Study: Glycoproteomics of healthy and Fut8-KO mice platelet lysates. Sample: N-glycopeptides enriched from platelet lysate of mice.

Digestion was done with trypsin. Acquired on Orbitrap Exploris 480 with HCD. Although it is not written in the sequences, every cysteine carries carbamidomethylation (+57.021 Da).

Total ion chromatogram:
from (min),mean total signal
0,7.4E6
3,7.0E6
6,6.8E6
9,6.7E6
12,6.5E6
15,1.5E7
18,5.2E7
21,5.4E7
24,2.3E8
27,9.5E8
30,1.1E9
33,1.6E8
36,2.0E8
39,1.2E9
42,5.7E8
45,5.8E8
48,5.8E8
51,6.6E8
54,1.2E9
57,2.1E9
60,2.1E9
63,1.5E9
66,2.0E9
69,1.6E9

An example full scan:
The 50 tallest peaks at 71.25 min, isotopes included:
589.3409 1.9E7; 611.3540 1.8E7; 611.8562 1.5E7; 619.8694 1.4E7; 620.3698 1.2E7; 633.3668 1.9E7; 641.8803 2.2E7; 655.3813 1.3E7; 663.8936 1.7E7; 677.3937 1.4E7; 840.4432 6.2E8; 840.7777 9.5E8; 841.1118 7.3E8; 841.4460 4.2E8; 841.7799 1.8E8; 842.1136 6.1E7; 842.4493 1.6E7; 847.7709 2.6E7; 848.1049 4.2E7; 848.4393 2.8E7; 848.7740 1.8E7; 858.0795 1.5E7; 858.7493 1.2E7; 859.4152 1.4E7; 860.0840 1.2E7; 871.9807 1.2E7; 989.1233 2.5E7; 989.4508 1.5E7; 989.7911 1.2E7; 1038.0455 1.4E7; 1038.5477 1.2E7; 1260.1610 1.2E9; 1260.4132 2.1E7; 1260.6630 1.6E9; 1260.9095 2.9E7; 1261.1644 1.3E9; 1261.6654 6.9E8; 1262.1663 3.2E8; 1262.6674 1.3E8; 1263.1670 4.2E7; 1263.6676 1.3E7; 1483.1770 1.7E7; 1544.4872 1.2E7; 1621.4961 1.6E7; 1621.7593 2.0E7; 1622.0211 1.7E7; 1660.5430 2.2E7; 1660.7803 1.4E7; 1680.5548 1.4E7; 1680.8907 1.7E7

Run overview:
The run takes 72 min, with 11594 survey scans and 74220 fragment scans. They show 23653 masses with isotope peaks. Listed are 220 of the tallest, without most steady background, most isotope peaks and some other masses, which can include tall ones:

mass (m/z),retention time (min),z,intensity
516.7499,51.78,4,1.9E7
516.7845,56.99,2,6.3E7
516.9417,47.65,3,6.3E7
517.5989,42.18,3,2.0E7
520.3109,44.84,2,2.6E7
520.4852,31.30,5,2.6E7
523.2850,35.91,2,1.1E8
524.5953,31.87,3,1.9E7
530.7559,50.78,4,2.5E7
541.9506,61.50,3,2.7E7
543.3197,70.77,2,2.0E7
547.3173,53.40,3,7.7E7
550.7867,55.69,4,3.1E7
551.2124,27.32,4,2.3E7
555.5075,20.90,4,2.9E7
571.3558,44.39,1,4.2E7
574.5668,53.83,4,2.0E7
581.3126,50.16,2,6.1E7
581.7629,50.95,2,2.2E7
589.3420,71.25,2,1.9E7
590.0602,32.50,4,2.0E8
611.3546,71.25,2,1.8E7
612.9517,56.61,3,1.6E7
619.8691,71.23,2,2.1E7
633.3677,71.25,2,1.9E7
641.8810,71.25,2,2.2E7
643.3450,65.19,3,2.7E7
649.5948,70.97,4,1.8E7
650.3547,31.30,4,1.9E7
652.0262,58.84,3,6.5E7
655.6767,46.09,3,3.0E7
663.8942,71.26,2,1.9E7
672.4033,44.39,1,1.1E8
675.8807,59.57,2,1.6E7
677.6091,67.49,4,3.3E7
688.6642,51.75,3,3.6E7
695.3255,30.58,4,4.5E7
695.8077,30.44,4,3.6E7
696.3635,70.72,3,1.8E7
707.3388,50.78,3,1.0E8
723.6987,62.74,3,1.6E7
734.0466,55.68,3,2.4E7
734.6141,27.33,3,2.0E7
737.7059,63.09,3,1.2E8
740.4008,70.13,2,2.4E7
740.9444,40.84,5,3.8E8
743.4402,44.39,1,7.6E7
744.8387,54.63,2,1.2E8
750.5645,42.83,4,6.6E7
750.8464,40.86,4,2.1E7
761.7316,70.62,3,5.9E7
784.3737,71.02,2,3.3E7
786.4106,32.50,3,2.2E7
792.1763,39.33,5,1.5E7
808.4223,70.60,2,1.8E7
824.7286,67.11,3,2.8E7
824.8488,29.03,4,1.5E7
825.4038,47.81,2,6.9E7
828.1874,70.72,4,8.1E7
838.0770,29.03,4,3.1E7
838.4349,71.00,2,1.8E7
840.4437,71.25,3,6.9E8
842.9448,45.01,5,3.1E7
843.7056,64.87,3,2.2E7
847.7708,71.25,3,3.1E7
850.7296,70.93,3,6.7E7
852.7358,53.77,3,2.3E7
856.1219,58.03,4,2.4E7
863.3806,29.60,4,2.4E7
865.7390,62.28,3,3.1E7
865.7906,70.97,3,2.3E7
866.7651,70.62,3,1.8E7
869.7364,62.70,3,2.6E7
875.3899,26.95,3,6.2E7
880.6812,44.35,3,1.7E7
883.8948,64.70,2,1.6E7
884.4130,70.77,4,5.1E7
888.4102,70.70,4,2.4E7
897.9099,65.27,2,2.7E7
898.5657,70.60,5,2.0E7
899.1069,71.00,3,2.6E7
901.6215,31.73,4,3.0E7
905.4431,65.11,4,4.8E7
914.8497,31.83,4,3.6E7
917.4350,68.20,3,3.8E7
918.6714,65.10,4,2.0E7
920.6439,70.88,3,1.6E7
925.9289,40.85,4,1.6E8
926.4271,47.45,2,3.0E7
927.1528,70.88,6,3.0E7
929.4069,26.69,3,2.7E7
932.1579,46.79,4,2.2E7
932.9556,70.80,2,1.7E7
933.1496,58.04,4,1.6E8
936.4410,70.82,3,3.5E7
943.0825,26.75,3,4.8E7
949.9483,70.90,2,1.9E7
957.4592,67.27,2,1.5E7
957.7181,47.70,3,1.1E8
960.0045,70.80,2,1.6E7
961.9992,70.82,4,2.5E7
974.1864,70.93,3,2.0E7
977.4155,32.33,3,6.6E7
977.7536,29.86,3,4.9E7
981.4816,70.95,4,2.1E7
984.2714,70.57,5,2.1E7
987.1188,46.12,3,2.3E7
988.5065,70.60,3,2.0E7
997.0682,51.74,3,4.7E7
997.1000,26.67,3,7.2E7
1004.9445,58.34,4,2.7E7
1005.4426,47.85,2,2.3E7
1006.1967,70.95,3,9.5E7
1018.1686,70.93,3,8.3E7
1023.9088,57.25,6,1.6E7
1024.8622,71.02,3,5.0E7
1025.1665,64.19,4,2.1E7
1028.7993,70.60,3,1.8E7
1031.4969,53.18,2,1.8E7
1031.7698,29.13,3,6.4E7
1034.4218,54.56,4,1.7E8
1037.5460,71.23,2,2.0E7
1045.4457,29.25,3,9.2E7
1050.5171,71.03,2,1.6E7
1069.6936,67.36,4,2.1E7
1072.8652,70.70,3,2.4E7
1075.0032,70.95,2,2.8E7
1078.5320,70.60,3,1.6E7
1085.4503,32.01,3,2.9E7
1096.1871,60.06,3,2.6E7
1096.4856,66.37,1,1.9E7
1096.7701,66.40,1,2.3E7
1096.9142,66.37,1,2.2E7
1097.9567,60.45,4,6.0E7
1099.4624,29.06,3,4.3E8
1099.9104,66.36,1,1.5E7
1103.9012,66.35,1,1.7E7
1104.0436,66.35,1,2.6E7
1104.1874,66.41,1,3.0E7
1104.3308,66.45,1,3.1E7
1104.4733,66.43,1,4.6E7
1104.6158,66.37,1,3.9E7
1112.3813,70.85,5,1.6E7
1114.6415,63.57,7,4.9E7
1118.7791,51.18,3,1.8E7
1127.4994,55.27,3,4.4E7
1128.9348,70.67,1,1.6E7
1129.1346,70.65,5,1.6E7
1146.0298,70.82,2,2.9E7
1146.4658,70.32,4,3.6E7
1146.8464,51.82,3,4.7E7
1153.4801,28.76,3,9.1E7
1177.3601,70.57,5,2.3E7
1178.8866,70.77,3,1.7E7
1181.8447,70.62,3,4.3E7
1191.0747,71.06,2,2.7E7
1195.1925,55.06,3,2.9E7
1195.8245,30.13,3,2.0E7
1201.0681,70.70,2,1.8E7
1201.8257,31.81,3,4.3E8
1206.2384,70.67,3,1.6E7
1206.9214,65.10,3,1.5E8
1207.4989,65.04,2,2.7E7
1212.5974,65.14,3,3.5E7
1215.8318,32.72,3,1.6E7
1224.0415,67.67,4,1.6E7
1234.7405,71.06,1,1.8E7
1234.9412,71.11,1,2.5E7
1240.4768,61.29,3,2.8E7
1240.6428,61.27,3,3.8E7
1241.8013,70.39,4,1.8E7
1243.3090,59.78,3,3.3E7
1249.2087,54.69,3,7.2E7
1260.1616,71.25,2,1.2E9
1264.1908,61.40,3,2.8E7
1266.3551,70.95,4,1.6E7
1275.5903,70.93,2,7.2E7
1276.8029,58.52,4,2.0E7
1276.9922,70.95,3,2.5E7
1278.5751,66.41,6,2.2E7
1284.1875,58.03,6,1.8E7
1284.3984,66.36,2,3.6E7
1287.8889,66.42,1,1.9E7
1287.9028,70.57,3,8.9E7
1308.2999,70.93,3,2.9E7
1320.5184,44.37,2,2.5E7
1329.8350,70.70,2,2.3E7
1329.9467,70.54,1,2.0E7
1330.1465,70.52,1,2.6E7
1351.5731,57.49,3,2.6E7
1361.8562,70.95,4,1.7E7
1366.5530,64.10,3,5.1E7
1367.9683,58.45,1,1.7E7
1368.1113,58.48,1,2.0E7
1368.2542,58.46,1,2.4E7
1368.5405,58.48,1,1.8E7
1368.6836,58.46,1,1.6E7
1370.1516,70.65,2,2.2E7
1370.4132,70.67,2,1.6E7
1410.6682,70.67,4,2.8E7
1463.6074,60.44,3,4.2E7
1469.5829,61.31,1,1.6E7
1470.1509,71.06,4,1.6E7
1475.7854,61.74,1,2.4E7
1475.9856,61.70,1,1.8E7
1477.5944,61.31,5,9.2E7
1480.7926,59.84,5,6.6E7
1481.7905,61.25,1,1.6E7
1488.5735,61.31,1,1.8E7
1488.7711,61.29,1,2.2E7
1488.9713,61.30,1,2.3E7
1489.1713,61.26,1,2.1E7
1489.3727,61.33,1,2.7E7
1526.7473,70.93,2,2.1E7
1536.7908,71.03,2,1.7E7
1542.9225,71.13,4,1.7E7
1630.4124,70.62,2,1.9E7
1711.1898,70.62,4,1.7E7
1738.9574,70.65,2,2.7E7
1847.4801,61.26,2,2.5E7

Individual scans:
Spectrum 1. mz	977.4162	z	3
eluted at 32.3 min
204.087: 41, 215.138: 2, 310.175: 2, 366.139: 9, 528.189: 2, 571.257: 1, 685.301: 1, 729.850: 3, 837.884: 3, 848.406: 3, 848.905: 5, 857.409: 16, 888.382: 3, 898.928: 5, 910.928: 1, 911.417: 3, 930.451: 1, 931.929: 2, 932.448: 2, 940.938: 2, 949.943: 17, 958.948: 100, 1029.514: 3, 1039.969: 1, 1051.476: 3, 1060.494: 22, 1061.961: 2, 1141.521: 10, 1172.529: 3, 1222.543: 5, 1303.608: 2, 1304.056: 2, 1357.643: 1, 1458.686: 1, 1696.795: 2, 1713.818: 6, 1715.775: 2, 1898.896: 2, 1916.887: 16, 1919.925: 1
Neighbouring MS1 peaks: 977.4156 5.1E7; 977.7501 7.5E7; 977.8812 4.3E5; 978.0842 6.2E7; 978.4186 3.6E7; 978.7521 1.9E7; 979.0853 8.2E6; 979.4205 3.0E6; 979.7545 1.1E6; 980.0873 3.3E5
Potential peptides: {"ELTDTGKNAVN(HexNAc2Hex5)CTYK": "90%"}
Source protein: Integrin beta-3 (Itgb3, O54890)
Fragment assignments:
- 204.087: HexNAc oxonium
- 215.138: a2
- 310.175: y2
- 366.139: HexHexNAc oxonium
- 528.189: Hex2HexNAc oxonium
- 571.257: y4
- 685.301: y5
- 857.409: Y0(2+)
- 930.451: b9
- 958.948: Y1(2+)
- 1029.514: b10
- 1060.494: Y2(2+)
- 1141.521: Y3(2+)
- 1222.543: Y4(2+)
- 1303.608: b12
- 1713.818: Y0
- 1916.887: Y1

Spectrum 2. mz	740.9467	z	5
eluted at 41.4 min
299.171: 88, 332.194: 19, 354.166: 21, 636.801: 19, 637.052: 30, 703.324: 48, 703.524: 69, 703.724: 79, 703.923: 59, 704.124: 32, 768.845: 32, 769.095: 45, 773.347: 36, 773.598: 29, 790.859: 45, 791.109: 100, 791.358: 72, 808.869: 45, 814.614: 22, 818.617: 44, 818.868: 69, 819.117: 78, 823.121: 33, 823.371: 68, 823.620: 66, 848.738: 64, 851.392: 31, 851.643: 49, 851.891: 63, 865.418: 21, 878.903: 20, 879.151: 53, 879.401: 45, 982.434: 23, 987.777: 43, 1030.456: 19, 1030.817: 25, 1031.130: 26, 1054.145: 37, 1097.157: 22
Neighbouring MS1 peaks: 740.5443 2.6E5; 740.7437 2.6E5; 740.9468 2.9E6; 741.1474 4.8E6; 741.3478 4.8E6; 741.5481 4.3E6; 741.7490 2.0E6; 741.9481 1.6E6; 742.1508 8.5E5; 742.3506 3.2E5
Potential peptides: {"VAQLEAQCQEPCKDSVQIHDTTGKDCQEIANK": "90%"}
Source protein: Fibrinogen gamma chain (Fgg, Q8VCM7)
Fragment assignments:
- 299.171: b3
- 332.194: y3
- 808.869: y14(2+)
- 848.738: y22(3+)
- 865.418: y15(2+)
- 987.777: y25(3+)
- 1030.456: y26(3+)
- 1054.145: y27(3+)
- 1097.157: y28(3+)

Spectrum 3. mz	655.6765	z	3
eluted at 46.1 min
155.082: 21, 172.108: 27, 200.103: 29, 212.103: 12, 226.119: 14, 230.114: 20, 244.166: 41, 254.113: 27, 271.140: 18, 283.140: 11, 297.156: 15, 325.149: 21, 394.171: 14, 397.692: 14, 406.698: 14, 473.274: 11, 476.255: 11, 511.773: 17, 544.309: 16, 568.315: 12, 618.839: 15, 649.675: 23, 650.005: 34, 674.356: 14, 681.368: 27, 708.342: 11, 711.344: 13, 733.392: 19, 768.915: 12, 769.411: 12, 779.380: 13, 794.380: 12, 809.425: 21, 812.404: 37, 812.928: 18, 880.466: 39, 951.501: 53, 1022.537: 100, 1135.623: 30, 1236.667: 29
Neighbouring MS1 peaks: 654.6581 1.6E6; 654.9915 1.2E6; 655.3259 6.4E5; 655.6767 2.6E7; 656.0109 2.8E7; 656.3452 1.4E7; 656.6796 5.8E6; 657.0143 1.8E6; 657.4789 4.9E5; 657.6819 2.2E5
Potential peptides: {"QAAASATQTIAAAQHAASAPK": "99%"}
Source protein: Talin-1 (Tln1, P26039)
Fragment assignments:
- 172.108: a2
- 200.103: b2
- 212.103: int. TQ-H2O
- 230.114: int. TQ
- 244.166: y2
- 254.113: b3-NH3
- 271.140: b3
- 325.149: b4-NH3
- 473.274: y5
- 476.255: y10(2+)
- 511.773: y11(2+)
- 544.309: y6
- 568.315: y12(2+)
- 618.839: y13(2+)
- 649.675: p-H2O(3+)
- 650.005: p-NH3(3+)
- 674.356: y14-NH3(2+)
- 681.368: y7
- 711.344: b8-H2O
- 733.392: y15(2+)
- 768.915: y16(2+)
- 769.411: y16(2+) M+1
- 809.425: y8
- 880.466: y9
- 951.501: y10
- 1022.537: y11
- 1135.623: y12
- 1236.667: y13

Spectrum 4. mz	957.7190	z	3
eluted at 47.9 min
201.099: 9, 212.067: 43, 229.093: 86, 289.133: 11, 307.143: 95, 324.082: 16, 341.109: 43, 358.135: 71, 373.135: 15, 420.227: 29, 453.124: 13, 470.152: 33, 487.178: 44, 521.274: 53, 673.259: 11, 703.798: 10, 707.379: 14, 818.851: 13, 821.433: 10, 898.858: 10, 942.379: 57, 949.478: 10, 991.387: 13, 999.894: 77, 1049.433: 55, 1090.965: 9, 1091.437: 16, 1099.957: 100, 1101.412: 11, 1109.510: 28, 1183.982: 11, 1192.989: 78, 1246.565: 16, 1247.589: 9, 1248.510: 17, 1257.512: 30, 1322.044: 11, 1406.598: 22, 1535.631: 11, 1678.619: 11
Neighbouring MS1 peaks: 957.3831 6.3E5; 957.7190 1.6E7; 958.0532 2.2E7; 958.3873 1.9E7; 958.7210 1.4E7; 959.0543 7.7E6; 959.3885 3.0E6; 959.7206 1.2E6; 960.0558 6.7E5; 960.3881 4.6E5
Potential peptides: {"NNEEWTVDSCTECHCQNSVTICK": "99%"}
Source protein: Thrombospondin-1 (Thbs1, P35441)
Fragment assignments:
- 201.099: a2
- 212.067: b2-NH3
- 229.093: b2
- 289.133: y2-H2O
- 307.143: y2
- 341.109: b3-NH3
- 358.135: b3
- 373.135: int. NEE
- 420.227: y3
- 470.152: b4-NH3
- 487.178: b4
- 521.274: y4
- 673.259: b5
- 703.798: y11(2+)
- 707.379: y6
- 818.851: y13(2+)
- 898.858: y14(2+)
- 942.379: y15(2+)
- 949.478: y8
- 991.387: y16-NH3(2+)
- 999.894: y16(2+)
- 1049.433: y17(2+)
- 1091.437: y18-NH3(2+)
- 1099.957: y18(2+)
- 1109.510: y9
- 1183.982: y19-H2O(2+)
- 1192.989: y19(2+)
- 1246.565: y10
- 1248.510: y20-H2O(2+)
- 1257.512: y20(2+)
- 1322.044: y21(2+)
- 1406.598: y11
- 1535.631: y12

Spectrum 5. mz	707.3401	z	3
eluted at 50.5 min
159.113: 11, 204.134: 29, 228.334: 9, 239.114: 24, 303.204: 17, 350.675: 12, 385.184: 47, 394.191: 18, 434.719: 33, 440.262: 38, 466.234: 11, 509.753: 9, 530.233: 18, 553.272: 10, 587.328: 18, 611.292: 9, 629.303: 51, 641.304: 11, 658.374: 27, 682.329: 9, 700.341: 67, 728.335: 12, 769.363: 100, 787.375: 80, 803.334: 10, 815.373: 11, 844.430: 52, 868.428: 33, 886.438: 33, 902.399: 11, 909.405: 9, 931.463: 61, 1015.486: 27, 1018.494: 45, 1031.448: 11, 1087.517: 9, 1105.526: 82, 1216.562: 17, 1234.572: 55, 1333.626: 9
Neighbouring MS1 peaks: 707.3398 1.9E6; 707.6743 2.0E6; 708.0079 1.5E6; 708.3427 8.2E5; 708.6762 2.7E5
Potential peptides: {"HTFSGVASVESSSGEAFHVGK": "99%"}
Source protein: Alpha-2-HS-glycoprotein (AHSG, P12763, Bos taurus), a common contaminant
Fragment assignments:
- 204.134: y2
- 239.114: b2
- 303.204: y3
- 350.675: b7(2+)
- 385.184: b8-H2O(2+)
- 394.191: b8(2+)
- 434.719: b9-H2O(2+)
- 440.262: y4
- 466.234: y9(2+)
- 509.753: y10(2+)
- 530.233: b5
- 553.272: y11(2+)
- 587.328: y5
- 611.292: b6-H2O
- 629.303: b6
- 658.374: y6
- 682.329: b7-H2O
- 700.341: b7
- 769.363: b8-H2O
- 787.375: b8
- 844.430: y8
- 868.428: b9-H2O
- 886.438: b9
- 909.405: b18(2+)
- 931.463: y9
- 1015.486: b10
- 1018.494: y10
- 1087.517: y11-H2O
- 1105.526: y11
- 1216.562: y12-H2O
- 1234.572: y12

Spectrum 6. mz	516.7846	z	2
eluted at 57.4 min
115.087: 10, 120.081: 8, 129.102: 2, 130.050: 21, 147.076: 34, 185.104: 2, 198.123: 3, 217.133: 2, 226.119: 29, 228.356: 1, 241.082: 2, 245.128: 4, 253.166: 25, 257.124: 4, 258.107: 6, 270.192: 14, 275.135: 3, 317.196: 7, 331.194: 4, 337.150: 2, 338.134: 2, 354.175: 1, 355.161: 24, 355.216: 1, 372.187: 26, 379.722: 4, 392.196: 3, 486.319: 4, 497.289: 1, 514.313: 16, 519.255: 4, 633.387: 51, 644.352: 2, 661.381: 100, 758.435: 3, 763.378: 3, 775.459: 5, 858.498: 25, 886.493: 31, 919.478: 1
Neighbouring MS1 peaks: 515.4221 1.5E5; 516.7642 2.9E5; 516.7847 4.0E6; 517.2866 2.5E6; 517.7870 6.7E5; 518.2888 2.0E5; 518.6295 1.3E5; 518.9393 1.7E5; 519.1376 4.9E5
Potential peptides: {"IRPFFPQQ": "99%"}
Source protein: Fibrinogen beta chain (Fgb, Q8K0E8)
Fragment assignments:
- 120.081: imm(F)
- 130.050: y1-NH3
- 147.076: y1
- 198.123: int. PQ-CO
- 217.133: int. PF-CO
- 226.119: int. PQ
- 245.128: int. PF
- 253.166: b2-NH3
- 257.124: y2-H2O
- 258.107: y2-NH3
- 270.192: b2
- 275.135: y2
- 331.194: b5(2+)
- 354.175: y3-H2O
- 355.161: y3-NH3
- 372.187: y3
- 379.722: b6(2+)
- 392.196: int. PFF
- 486.319: a4
- 497.289: b4-NH3
- 514.313: b4
- 519.255: y4
- 633.387: a5
- 644.352: b5-NH3
- 661.381: b5
- 758.435: b6
- 763.378: y6
- 858.498: a7
- 886.493: b7
- 919.478: y7

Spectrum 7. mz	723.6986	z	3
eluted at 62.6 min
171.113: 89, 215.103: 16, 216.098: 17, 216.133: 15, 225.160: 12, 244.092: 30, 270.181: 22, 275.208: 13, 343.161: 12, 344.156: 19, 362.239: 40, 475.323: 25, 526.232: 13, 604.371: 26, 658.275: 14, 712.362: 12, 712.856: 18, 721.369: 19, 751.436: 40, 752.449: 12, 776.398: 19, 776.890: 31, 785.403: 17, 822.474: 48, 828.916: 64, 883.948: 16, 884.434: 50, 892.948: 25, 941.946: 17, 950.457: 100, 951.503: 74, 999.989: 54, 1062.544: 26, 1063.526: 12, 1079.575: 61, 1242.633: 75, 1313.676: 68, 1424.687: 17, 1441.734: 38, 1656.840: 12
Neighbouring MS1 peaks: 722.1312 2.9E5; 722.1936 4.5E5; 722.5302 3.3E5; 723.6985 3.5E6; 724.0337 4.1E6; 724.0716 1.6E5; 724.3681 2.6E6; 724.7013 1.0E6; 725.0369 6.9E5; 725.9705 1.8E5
Potential peptides: {"GIVDQSQQAYQEAFEISKK": "99%"}
Source protein: 14-3-3 protein zeta/delta (Ywhaz, P63101)
Fragment assignments:
- 171.113: b2
- 215.103: int. VD
- 216.098: int. QS
- 216.133: int. SK
- 244.092: int. DQ
- 270.181: b3
- 275.208: y2
- 343.161: int. VDQ
- 344.156: int. QSQ
- 362.239: y3
- 475.323: y4
- 604.371: y5
- 712.362: y12-H2O(2+)
- 712.856: y12-NH3(2+)
- 721.369: y12(2+)
- 751.436: y6
- 776.398: y13-H2O(2+)
- 776.890: y13-NH3(2+)
- 785.403: y13(2+)
- 822.474: y7
- 828.916: y14(2+)
- 883.948: y15-H2O(2+)
- 884.434: y15-NH3(2+)
- 892.948: y15(2+)
- 941.946: y16-NH3(2+)
- 950.457: y16(2+)
- 951.503: y8
- 999.989: y17(2+)
- 1062.544: y9-NH3
- 1079.575: y9
- 1242.633: y10
- 1313.676: y11
- 1424.687: y12-NH3
- 1441.734: y12
- 1656.840: y14

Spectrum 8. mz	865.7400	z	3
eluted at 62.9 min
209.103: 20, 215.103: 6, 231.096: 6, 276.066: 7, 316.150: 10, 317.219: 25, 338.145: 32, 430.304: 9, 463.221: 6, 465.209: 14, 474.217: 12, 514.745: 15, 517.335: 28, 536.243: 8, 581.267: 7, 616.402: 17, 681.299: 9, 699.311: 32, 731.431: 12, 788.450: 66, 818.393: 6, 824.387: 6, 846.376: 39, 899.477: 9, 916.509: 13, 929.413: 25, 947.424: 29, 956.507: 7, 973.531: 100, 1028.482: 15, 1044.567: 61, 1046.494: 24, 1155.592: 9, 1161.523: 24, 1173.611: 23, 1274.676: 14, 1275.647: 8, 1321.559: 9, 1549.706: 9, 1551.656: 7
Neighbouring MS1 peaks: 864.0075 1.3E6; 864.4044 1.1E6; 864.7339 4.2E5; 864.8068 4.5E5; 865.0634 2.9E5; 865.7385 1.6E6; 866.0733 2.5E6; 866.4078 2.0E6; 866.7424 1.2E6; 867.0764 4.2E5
Potential peptides: {"AHEPTYFTVDCTEAGQGDVSIGIK": "99%"}
Source protein: Filamin-A (Flna, Q8BTM8)
Fragment assignments:
- 209.103: b2
- 215.103: int. VD
- 231.096: int. TE
- 276.066: int. DC
- 316.150: int. TVD
- 317.219: y3
- 338.145: b3
- 430.304: y4
- 463.221: int. FTVD
- 465.209: b8-H2O(2+)
- 474.217: b8(2+)
- 514.745: b9-H2O(2+)
- 517.335: y5
- 536.243: b5
- 581.267: b10(2+)
- 616.402: y6
- 681.299: b6-H2O
- 699.311: b6
- 731.431: y7
- 788.450: y8
- 846.376: b7
- 899.477: y9-NH3
- 916.509: y9
- 929.413: b8-H2O
- 947.424: b8
- 956.507: y10-NH3
- 973.531: y10
- 1028.482: b9-H2O
- 1044.567: y11
- 1046.494: b9
- 1155.592: y12-H2O
- 1161.523: b10
- 1173.611: y12
- 1321.559: b11
- 1549.706: y15
- 1551.656: b13

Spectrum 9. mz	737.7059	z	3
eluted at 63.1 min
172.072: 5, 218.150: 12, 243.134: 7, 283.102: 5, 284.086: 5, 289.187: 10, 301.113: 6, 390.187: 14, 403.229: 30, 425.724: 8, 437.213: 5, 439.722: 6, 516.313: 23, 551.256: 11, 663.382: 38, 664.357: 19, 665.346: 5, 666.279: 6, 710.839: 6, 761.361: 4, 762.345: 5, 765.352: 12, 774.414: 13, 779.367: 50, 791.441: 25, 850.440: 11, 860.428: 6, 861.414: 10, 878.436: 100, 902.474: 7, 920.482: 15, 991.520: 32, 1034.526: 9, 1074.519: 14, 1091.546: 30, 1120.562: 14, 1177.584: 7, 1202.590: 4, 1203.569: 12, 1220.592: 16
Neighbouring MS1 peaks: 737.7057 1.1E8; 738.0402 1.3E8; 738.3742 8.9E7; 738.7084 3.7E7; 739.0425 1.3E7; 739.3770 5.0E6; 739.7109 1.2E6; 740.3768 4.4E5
Potential peptides: {"LGEHNIDVLEGNEQFINAAK": "99%"}
Source protein: Trypsin (P00761, Sus scrofa), a common contaminant
Fragment assignments:
- 172.072: int. GN
- 218.150: y2
- 243.134: int. LE
- 283.102: int. EGN-H2O
- 289.187: y3
- 301.113: int. EGN
- 390.187: b7(2+)
- 403.229: y4
- 437.213: b4
- 439.722: b8(2+)
- 516.313: y5
- 551.256: b5
- 663.382: y6
- 710.839: b13(2+)
- 761.361: b7-H2O
- 762.345: b7-NH3
- 774.414: y7-NH3
- 779.367: b7
- 791.441: y7
- 850.440: a8
- 860.428: b8-H2O
- 861.414: b8-NH3
- 878.436: b8
- 902.474: y8-H2O
- 920.482: y8
- 991.520: b9
- 1034.526: y9
- 1074.519: y10-NH3
- 1091.546: y10
- 1120.562: b10
- 1177.584: b11
- 1203.569: y11-NH3
- 1220.592: y11

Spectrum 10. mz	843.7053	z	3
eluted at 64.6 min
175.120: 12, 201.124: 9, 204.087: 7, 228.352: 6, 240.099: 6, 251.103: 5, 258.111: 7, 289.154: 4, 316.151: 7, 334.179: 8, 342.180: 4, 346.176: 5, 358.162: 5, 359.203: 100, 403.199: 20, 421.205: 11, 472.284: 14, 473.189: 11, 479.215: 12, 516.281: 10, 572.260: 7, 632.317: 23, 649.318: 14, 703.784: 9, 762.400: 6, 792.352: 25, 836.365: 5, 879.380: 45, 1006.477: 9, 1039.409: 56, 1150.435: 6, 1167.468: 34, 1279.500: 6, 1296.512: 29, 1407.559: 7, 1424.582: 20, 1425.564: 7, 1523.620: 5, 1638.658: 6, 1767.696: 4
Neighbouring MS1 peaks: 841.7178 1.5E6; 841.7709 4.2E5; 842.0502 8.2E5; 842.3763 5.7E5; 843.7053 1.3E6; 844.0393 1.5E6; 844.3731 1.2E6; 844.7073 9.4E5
Potential peptides: {"AVYSIDIEDVQEQCSCCLPSR": "99%"}
Source protein: von Willebrand factor (Vwf, Q8CIZ8)
Fragment assignments:
- 175.120: y1
- 201.124: int. SI
- 251.103: int. YS
- 316.151: int. SID
- 334.179: b3
- 342.180: y3-NH3
- 358.162: int. DIE
- 359.203: y3
- 403.199: b4-H2O
- 421.205: b4
- 472.284: y4
- 473.189: int. DIED
- 479.215: int. YSID
- 516.281: b5-H2O
- 632.317: y5
- 649.318: b6
- 703.784: y11-H2O(2+)
- 762.400: b7
- 792.352: y6
- 879.380: y7
- 1006.477: b9
- 1039.409: y8
- 1150.435: y9-NH3
- 1167.468: y9
- 1279.500: y10-NH3
- 1296.512: y10
- 1407.559: y11-NH3
- 1424.582: y11
- 1523.620: y12
- 1638.658: y13
- 1767.696: y14

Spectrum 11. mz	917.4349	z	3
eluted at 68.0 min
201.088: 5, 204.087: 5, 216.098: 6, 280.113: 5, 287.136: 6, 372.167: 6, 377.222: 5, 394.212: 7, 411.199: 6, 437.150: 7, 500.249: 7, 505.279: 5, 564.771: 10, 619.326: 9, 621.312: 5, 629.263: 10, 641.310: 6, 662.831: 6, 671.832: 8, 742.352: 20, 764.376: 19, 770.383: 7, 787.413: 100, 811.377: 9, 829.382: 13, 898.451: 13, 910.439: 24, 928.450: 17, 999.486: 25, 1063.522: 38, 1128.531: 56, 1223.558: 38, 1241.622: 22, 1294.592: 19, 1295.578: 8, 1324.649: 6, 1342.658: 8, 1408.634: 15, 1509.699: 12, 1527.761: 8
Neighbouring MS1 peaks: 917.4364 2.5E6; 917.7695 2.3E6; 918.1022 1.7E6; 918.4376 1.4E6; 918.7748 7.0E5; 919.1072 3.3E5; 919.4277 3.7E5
Potential peptides: {"AYHEQLSVAEITNACFEPANQMVK": "99%"}
Source protein: Tubulin alpha-4A chain (Tuba4a, P68368) (or a close relative)
Fragment assignments:
- 201.088: int. AE
- 216.098: int. TN
- 287.136: int. TNA
- 372.167: b3
- 377.222: y3
- 394.212: y7(2+)
- 411.199: int. PANQ
- 437.150: int. CFE
- 500.249: b9(2+)
- 505.279: y4
- 564.771: b10(2+)
- 619.326: y5
- 621.312: b11(2+)
- 629.263: b5
- 641.310: int. PANQMV
- 662.831: b12-H2O(2+)
- 671.832: b12(2+)
- 742.352: b6
- 764.376: b14(2+)
- 770.383: y7-NH3
- 787.413: y7
- 811.377: b7-H2O
- 829.382: b7
- 898.451: y8-H2O
- 910.439: b8-H2O
- 928.450: b8
- 999.486: b9
- 1063.522: y9
- 1128.531: b10
- 1223.558: y10
- 1241.622: b11
- 1294.592: y11
- 1324.649: b12-H2O
- 1342.658: b12
- 1408.634: y12
- 1509.699: y13
- 1527.761: b14

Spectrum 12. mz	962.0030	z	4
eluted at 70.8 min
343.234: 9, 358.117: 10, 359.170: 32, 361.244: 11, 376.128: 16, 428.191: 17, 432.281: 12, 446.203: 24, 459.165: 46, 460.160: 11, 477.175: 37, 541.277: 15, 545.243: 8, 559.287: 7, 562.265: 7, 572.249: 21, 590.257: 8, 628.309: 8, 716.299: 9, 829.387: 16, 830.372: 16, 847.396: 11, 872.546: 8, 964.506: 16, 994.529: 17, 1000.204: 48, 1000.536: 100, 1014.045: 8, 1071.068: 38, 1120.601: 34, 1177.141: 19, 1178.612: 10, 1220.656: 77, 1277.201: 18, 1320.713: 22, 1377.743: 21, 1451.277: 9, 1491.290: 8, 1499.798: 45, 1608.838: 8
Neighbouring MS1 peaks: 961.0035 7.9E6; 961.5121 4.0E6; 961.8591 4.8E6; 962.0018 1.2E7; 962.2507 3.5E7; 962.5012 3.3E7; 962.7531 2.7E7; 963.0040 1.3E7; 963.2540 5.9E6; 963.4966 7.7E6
Potential peptides: {"CTNTISGIPFNSISLVNVYRPGVHCADVEVIATLK": "99%"}
Source protein: Chemokine subfamily B Cys-X-Cys (Ppbp, Q9EQI5)
Fragment assignments:
- 343.234: y3-H2O
- 358.117: b3-H2O
- 359.170: int. PFN
- 361.244: y3
- 376.128: b3
- 432.281: y4
- 446.203: int. PFNS
- 459.165: b4-H2O
- 477.175: b4
- 559.287: int. PFNSI
- 562.265: a5
- 572.249: b5-H2O
- 590.257: b5
- 716.299: b7-H2O
- 829.387: b8-H2O
- 830.372: b8-NH3
- 847.396: b8
- 872.546: y8
- 964.506: y17(2+)
- 1000.204: y27(3+)
- 1000.536: y27(3+) M+1
- 1014.045: y18(2+)
- 1071.068: y19(2+)
- 1120.601: y20(2+)
- 1177.141: y21(2+)
- 1220.656: y22(2+)
- 1277.201: y23(2+)
- 1320.713: y24(2+)
- 1377.743: y25(2+)
- 1451.277: y26(2+)
- 1491.290: y27-NH3(2+)
- 1499.798: y27(2+)
- 1608.838: y15

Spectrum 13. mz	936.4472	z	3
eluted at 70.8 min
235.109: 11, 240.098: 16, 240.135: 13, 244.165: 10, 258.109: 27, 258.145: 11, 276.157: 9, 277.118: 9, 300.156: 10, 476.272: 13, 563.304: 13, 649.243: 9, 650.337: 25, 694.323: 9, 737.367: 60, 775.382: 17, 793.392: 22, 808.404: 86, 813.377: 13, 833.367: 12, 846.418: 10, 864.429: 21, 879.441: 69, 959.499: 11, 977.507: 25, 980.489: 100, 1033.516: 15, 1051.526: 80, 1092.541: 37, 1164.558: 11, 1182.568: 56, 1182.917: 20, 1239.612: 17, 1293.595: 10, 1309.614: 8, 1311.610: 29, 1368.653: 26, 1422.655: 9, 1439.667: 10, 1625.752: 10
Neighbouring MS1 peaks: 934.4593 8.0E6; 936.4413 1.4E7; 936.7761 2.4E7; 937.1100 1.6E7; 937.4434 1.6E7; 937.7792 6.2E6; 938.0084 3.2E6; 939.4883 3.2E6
Potential peptides: {"EKLCYVALDFEQEMATAASSSSLEK": "90%"}
Source protein: Actin, cytoplasmic 2 (Actg1, P63260) (or a close relative)
Fragment assignments:
- 240.098: int. EQ-H2O
- 240.135: b2-H2O
- 258.109: int. EQ
- 258.145: b2
- 276.157: y2
- 277.118: int. FE
- 300.156: int. ALD
- 476.272: y4
- 563.304: y5
- 650.337: y6
- 694.323: b5
- 737.367: y7
- 775.382: b6-H2O
- 793.392: b6
- 808.404: y8
- 813.377: b13(2+)
- 846.418: b7-H2O
- 864.429: b7
- 879.441: y9
- 959.499: b8-H2O
- 977.507: b8
- 980.489: y10
- 1033.516: y11-H2O
- 1051.526: y11
- 1092.541: b9
- 1164.558: y12-H2O
- 1182.568: y12
- 1239.612: b10
- 1293.595: y13-H2O
- 1311.610: y13
- 1368.653: b11
- 1422.655: y14-NH3
- 1439.667: y14
- 1625.752: b13

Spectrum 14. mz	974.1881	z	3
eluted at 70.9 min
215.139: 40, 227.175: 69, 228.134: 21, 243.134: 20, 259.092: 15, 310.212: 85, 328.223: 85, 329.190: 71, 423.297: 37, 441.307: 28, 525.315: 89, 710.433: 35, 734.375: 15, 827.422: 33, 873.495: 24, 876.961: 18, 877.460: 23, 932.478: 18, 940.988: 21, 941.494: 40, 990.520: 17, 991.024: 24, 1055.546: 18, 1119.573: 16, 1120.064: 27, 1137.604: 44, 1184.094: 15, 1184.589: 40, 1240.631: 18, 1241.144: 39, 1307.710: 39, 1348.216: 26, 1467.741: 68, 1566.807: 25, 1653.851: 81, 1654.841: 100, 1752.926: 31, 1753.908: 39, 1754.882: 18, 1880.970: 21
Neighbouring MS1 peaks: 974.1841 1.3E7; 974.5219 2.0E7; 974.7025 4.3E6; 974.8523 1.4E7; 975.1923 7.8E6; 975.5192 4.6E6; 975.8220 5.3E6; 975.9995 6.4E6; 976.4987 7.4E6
Potential peptides: {"IITILEEEVQVSVCGLYTYGKPVPGR": "99%"}
Source protein: Alpha-2-macroglobulin (A2M, Q7SIH1, Bos taurus), a common contaminant
Fragment assignments:
- 215.139: int. IT
- 227.175: b2
- 228.134: int. VQ
- 243.134: int. LE
- 259.092: int. EE
- 310.212: b3-H2O
- 328.223: b3
- 329.190: y3
- 423.297: b4-H2O
- 441.307: b4
- 525.315: y5
- 710.433: y7
- 734.375: y13(2+)
- 827.422: y15(2+)
- 873.495: y8
- 876.961: y16(2+)
- 877.460: y16(2+) M+1
- 932.478: y17-NH3(2+)
- 940.988: y17(2+)
- 941.494: y17(2+) M+1
- 990.520: y18(2+)
- 991.024: y18(2+) M+1
- 1119.573: y20(2+)
- 1137.604: y10
- 1184.094: y21(2+)
- 1184.589: y21(2+) M+1
- 1240.631: y22(2+)
- 1241.144: y22(2+) M+1
- 1307.710: y12
- 1467.741: y13
- 1566.807: y14
- 1653.851: y15
- 1654.841: y15 M+1
- 1752.926: y16
- 1880.970: y17

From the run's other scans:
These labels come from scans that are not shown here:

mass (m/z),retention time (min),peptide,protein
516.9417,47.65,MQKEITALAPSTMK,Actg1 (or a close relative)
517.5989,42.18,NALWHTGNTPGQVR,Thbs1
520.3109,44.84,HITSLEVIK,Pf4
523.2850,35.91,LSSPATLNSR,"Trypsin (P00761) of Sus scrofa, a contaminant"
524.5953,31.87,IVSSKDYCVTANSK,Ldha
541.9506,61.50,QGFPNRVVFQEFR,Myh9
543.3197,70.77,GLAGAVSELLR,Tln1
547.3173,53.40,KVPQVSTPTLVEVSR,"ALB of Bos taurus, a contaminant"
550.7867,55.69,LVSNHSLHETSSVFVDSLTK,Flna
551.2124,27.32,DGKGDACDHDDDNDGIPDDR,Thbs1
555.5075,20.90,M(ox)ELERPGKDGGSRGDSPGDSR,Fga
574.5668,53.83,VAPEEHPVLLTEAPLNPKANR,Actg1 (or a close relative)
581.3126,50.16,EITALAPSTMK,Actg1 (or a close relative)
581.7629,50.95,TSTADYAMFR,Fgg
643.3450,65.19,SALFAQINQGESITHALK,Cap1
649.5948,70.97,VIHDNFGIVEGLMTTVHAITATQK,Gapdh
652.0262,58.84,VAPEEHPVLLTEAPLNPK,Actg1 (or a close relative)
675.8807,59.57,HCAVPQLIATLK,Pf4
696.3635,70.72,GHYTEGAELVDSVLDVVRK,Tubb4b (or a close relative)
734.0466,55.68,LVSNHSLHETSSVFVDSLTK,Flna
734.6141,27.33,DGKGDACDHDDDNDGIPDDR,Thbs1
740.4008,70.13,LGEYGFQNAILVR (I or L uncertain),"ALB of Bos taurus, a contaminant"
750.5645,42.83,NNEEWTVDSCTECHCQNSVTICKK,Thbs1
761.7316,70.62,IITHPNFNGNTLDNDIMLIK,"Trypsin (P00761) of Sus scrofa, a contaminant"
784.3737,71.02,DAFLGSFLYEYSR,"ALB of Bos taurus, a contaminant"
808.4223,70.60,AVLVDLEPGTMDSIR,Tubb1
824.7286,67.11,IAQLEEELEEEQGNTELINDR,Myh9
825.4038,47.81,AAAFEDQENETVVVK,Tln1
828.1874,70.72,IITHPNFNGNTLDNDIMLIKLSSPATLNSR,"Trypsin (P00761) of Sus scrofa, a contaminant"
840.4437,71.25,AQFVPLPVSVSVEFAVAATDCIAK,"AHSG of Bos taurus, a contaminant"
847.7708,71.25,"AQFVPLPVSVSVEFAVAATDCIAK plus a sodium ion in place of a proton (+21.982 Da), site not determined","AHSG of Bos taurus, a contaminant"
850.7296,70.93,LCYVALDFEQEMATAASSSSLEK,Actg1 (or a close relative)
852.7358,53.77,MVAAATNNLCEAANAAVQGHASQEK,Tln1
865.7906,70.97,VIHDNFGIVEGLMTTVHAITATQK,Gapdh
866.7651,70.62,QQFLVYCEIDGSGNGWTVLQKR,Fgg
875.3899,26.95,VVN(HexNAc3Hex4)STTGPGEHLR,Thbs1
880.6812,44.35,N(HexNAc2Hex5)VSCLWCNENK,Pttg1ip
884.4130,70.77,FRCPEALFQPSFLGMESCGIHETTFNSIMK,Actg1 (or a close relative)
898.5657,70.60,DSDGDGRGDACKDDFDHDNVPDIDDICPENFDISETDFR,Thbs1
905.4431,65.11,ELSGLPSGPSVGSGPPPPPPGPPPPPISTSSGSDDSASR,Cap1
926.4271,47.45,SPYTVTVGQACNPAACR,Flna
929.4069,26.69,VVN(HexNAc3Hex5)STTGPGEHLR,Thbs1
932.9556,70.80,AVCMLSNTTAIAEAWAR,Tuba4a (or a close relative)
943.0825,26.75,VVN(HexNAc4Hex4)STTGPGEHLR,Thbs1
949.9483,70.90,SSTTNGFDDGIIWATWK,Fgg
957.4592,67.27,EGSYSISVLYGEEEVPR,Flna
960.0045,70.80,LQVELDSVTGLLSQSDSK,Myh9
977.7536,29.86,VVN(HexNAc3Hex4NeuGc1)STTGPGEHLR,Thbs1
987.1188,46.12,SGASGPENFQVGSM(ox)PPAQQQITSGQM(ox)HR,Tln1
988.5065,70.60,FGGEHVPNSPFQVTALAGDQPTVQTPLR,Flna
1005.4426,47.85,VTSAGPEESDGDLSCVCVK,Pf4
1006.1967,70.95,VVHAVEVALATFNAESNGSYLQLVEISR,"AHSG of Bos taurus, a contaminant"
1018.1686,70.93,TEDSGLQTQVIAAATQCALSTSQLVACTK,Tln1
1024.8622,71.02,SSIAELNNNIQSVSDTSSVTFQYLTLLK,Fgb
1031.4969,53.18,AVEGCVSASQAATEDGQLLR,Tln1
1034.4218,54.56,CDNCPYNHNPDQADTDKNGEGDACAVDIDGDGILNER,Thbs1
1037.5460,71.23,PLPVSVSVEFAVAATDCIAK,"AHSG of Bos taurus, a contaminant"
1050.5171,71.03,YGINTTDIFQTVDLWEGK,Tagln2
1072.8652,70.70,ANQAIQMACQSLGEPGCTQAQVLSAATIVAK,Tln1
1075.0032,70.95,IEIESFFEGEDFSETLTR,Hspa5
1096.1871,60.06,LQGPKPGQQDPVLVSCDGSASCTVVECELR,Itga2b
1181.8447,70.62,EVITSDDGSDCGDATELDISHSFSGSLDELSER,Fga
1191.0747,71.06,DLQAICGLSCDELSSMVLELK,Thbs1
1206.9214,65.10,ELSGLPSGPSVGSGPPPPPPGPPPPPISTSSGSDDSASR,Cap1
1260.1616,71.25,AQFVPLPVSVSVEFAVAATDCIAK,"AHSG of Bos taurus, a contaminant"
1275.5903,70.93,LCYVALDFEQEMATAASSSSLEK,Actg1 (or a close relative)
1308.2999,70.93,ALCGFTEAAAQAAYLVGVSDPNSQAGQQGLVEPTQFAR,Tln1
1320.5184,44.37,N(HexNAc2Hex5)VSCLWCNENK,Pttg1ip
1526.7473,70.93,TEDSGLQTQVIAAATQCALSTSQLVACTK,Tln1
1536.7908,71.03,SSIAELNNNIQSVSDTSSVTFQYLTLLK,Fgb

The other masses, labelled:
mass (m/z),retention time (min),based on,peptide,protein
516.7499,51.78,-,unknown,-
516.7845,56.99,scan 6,IRPFFPQQ,Fgb
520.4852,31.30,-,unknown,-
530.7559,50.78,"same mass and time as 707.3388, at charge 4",HTFSGVASVESSSGEAFHVGK,"AHSG of Bos taurus, a contaminant"
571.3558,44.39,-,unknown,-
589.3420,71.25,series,"probably a PEG-type polymer or detergent, one of a series 44.026 Da apart in neutral mass",-
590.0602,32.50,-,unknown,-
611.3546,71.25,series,"probably a PEG-type polymer or detergent, one of a series 44.026 Da apart in neutral mass",-
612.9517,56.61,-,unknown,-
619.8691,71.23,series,"probably a PEG-type polymer or detergent, one of a series 44.026 Da apart in neutral mass",-
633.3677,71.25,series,"probably a PEG-type polymer or detergent, one of a series 44.026 Da apart in neutral mass",-
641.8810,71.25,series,"probably a PEG-type polymer or detergent, one of a series 44.026 Da apart in neutral mass",-
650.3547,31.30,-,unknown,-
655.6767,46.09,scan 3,QAAASATQTIAAAQHAASAPK,Tln1
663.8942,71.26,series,"probably a PEG-type polymer or detergent, one of a series 44.026 Da apart in neutral mass",-
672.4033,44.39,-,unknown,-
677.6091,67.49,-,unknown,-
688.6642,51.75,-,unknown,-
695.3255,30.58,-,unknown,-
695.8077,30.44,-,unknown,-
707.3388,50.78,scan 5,HTFSGVASVESSSGEAFHVGK,"AHSG of Bos taurus, a contaminant"
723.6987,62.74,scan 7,GIVDQSQQAYQEAFEISKK,Ywhaz
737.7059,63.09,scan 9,LGEHNIDVLEGNEQFINAAK,"Trypsin (P00761) of Sus scrofa, a contaminant"
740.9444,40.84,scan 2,VAQLEAQCQEPCKDSVQIHDTTGKDCQEIANK,Fgg
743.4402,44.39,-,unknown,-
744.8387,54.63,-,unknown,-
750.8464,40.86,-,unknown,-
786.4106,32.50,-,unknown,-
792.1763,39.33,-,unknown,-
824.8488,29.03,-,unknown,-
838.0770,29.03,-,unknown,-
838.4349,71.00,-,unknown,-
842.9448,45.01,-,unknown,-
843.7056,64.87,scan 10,AVYSIDIEDVQEQCSCCLPSR,Vwf
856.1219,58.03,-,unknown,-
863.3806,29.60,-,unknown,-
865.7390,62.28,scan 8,AHEPTYFTVDCTEAGQGDVSIGIK,Flna
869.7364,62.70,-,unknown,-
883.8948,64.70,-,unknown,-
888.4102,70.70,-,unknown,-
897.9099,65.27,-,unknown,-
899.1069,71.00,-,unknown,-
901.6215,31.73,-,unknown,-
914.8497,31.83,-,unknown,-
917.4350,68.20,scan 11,AYHEQLSVAEITNACFEPANQMVK,Tuba4a (or a close relative)
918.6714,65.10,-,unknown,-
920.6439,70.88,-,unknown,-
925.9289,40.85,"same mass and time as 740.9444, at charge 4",VAQLEAQCQEPCKDSVQIHDTTGKDCQEIANK,Fgg
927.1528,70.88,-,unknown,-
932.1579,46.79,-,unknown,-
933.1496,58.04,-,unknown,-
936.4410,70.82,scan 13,EKLCYVALDFEQEMATAASSSSLEK,Actg1 (or a close relative)
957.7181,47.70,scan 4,NNEEWTVDSCTECHCQNSVTICK,Thbs1
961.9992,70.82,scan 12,CTNTISGIPFNSISLVNVYRPGVHCADVEVIATLK,Ppbp
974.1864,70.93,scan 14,IITILEEEVQVSVCGLYTYGKPVPGR,"A2M of Bos taurus, a contaminant"
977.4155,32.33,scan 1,ELTDTGKNAVN(HexNAc2Hex5)CTYK,Itgb3
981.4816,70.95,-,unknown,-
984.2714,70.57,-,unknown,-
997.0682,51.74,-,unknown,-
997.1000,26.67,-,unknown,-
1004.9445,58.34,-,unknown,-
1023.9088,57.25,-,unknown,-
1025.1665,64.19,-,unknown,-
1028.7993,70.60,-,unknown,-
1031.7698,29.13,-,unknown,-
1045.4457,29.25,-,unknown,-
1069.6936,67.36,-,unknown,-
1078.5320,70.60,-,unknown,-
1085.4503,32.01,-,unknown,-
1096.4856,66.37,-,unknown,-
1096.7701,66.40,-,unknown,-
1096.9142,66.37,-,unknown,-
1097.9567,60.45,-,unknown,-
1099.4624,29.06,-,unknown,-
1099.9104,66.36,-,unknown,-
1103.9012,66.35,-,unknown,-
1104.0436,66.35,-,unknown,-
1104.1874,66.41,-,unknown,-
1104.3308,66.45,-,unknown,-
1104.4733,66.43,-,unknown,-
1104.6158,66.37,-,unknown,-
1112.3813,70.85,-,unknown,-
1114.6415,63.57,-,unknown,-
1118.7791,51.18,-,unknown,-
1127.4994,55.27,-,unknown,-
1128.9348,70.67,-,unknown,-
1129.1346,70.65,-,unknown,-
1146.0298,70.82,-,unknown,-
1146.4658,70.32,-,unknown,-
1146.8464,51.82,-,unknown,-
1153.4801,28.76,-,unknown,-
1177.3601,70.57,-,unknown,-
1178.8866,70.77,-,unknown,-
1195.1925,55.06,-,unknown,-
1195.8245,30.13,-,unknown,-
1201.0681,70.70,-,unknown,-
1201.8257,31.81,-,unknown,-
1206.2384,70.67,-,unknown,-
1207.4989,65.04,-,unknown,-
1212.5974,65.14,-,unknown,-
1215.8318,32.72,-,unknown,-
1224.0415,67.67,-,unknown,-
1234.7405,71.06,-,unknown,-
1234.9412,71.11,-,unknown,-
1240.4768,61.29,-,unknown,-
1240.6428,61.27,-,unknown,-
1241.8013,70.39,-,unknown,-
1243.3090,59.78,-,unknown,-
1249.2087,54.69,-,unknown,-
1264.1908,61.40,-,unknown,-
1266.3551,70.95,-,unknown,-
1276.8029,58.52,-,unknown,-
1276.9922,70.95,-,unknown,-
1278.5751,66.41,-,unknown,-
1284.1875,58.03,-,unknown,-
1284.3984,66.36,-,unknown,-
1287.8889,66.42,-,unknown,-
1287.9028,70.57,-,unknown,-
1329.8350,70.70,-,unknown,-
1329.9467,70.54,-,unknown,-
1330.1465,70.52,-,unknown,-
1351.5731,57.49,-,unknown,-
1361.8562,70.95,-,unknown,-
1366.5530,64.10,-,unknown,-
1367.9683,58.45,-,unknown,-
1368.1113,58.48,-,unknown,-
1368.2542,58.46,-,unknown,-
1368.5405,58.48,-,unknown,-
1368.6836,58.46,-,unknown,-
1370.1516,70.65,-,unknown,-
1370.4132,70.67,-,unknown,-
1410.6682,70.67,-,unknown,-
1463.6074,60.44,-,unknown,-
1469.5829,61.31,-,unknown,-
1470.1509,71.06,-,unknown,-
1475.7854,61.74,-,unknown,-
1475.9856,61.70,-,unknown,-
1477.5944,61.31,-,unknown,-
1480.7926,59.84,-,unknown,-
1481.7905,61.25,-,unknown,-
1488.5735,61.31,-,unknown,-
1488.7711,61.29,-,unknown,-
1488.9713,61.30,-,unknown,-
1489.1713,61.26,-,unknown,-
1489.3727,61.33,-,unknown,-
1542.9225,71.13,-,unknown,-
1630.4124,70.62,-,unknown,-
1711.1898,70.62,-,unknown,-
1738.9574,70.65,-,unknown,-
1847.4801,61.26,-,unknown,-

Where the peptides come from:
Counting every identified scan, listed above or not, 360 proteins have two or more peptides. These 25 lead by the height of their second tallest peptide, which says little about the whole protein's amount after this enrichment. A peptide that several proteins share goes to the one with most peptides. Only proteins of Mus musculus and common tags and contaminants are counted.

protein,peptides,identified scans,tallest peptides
"Thrombospondin-1 (Thbs1, P35441)",76,397,1.7E8 1.1E8 6.6E7
"Trypsin (P00761, Sus scrofa), a common contaminant",10,58,1.2E8 1.1E8 8.1E7
"Alpha-2-HS-glycoprotein (AHSG, P12763, Bos taurus), a common contaminant",20,201,6.9E8 1.0E8 9.5E7
"Talin-1 (Tln1, P26039)",117,363,8.3E7 6.9E7 3.0E7
"Actin, cytoplasmic 2 (Actg1, P63260)",43,255,7.2E7 6.5E7 6.3E7
"Fibrinogen beta chain (Fgb, Q8K0E8)",40,134,6.3E7 5.0E7 9.7E6
"Albumin (ALB, P02769, Bos taurus), a common contaminant",75,294,7.7E7 3.3E7 2.4E7
"Filamin-A (Flna, Q8BTM8)",127,411,3.1E7 3.1E7 3.0E7
"Fibrinogen alpha chain (Fga, E9PV24)",33,108,4.3E7 2.9E7 1.2E7
"Myosin-9 (Myh9, Q8VDD5)",115,419,2.8E7 2.7E7 1.6E7
"Adenylyl cyclase-associated protein 1 (Cap1, P40124)",19,79,1.5E8 2.7E7 1.4E7
"Platelet factor 4 (Pf4, Q9Z126)",8,43,2.6E7 2.3E7 1.6E7
"Fibrinogen gamma chain (Fgg, Q8VCM7)",40,155,3.8E8 2.2E7 1.9E7
"Tubulin alpha-4A chain (Tuba4a, P68368)",29,106,3.8E7 1.7E7 1.4E7
"L-lactate dehydrogenase A chain (Ldha, P06151)",17,64,1.9E7 1.5E7 1.1E7
"Tubulin beta-1 chain (Tubb1, A2AQ07)",28,124,1.8E7 1.4E7 1.2E7
"Four and a half LIM domains protein 1 (Fhl1, P97447)",20,54,1.5E7 1.4E7 6.1E6
"14-3-3 protein zeta/delta (Ywhaz, P63101)",17,53,1.6E7 1.4E7 6.5E6
"Profilin-1 (Pfn1, P62962)",16,45,1.5E7 1.4E7 7.5E6
"Tubulin beta-4B chain (Tubb4b, P68372)",18,71,1.8E7 1.3E7 5.0E6
"Fructose-bisphosphate aldolase A (Aldoa, P05064)",25,65,1.2E7 1.2E7 7.8E6
"Integrin beta-3 (Itgb3, O54890)",28,77,6.6E7 9.8E6 3.4E6
"Vinculin (Vcl, Q64727)",49,165,1.0E7 9.5E6 6.8E6
"Heat shock cognate 71 kDa protein (Hspa8, P63017)",20,54,1.0E7 9.4E6 3.9E6
"Myosin regulatory light polypeptide 9 (Myl9, Q9CQ19)",8,17,9.9E6 9.2E6 2.5E6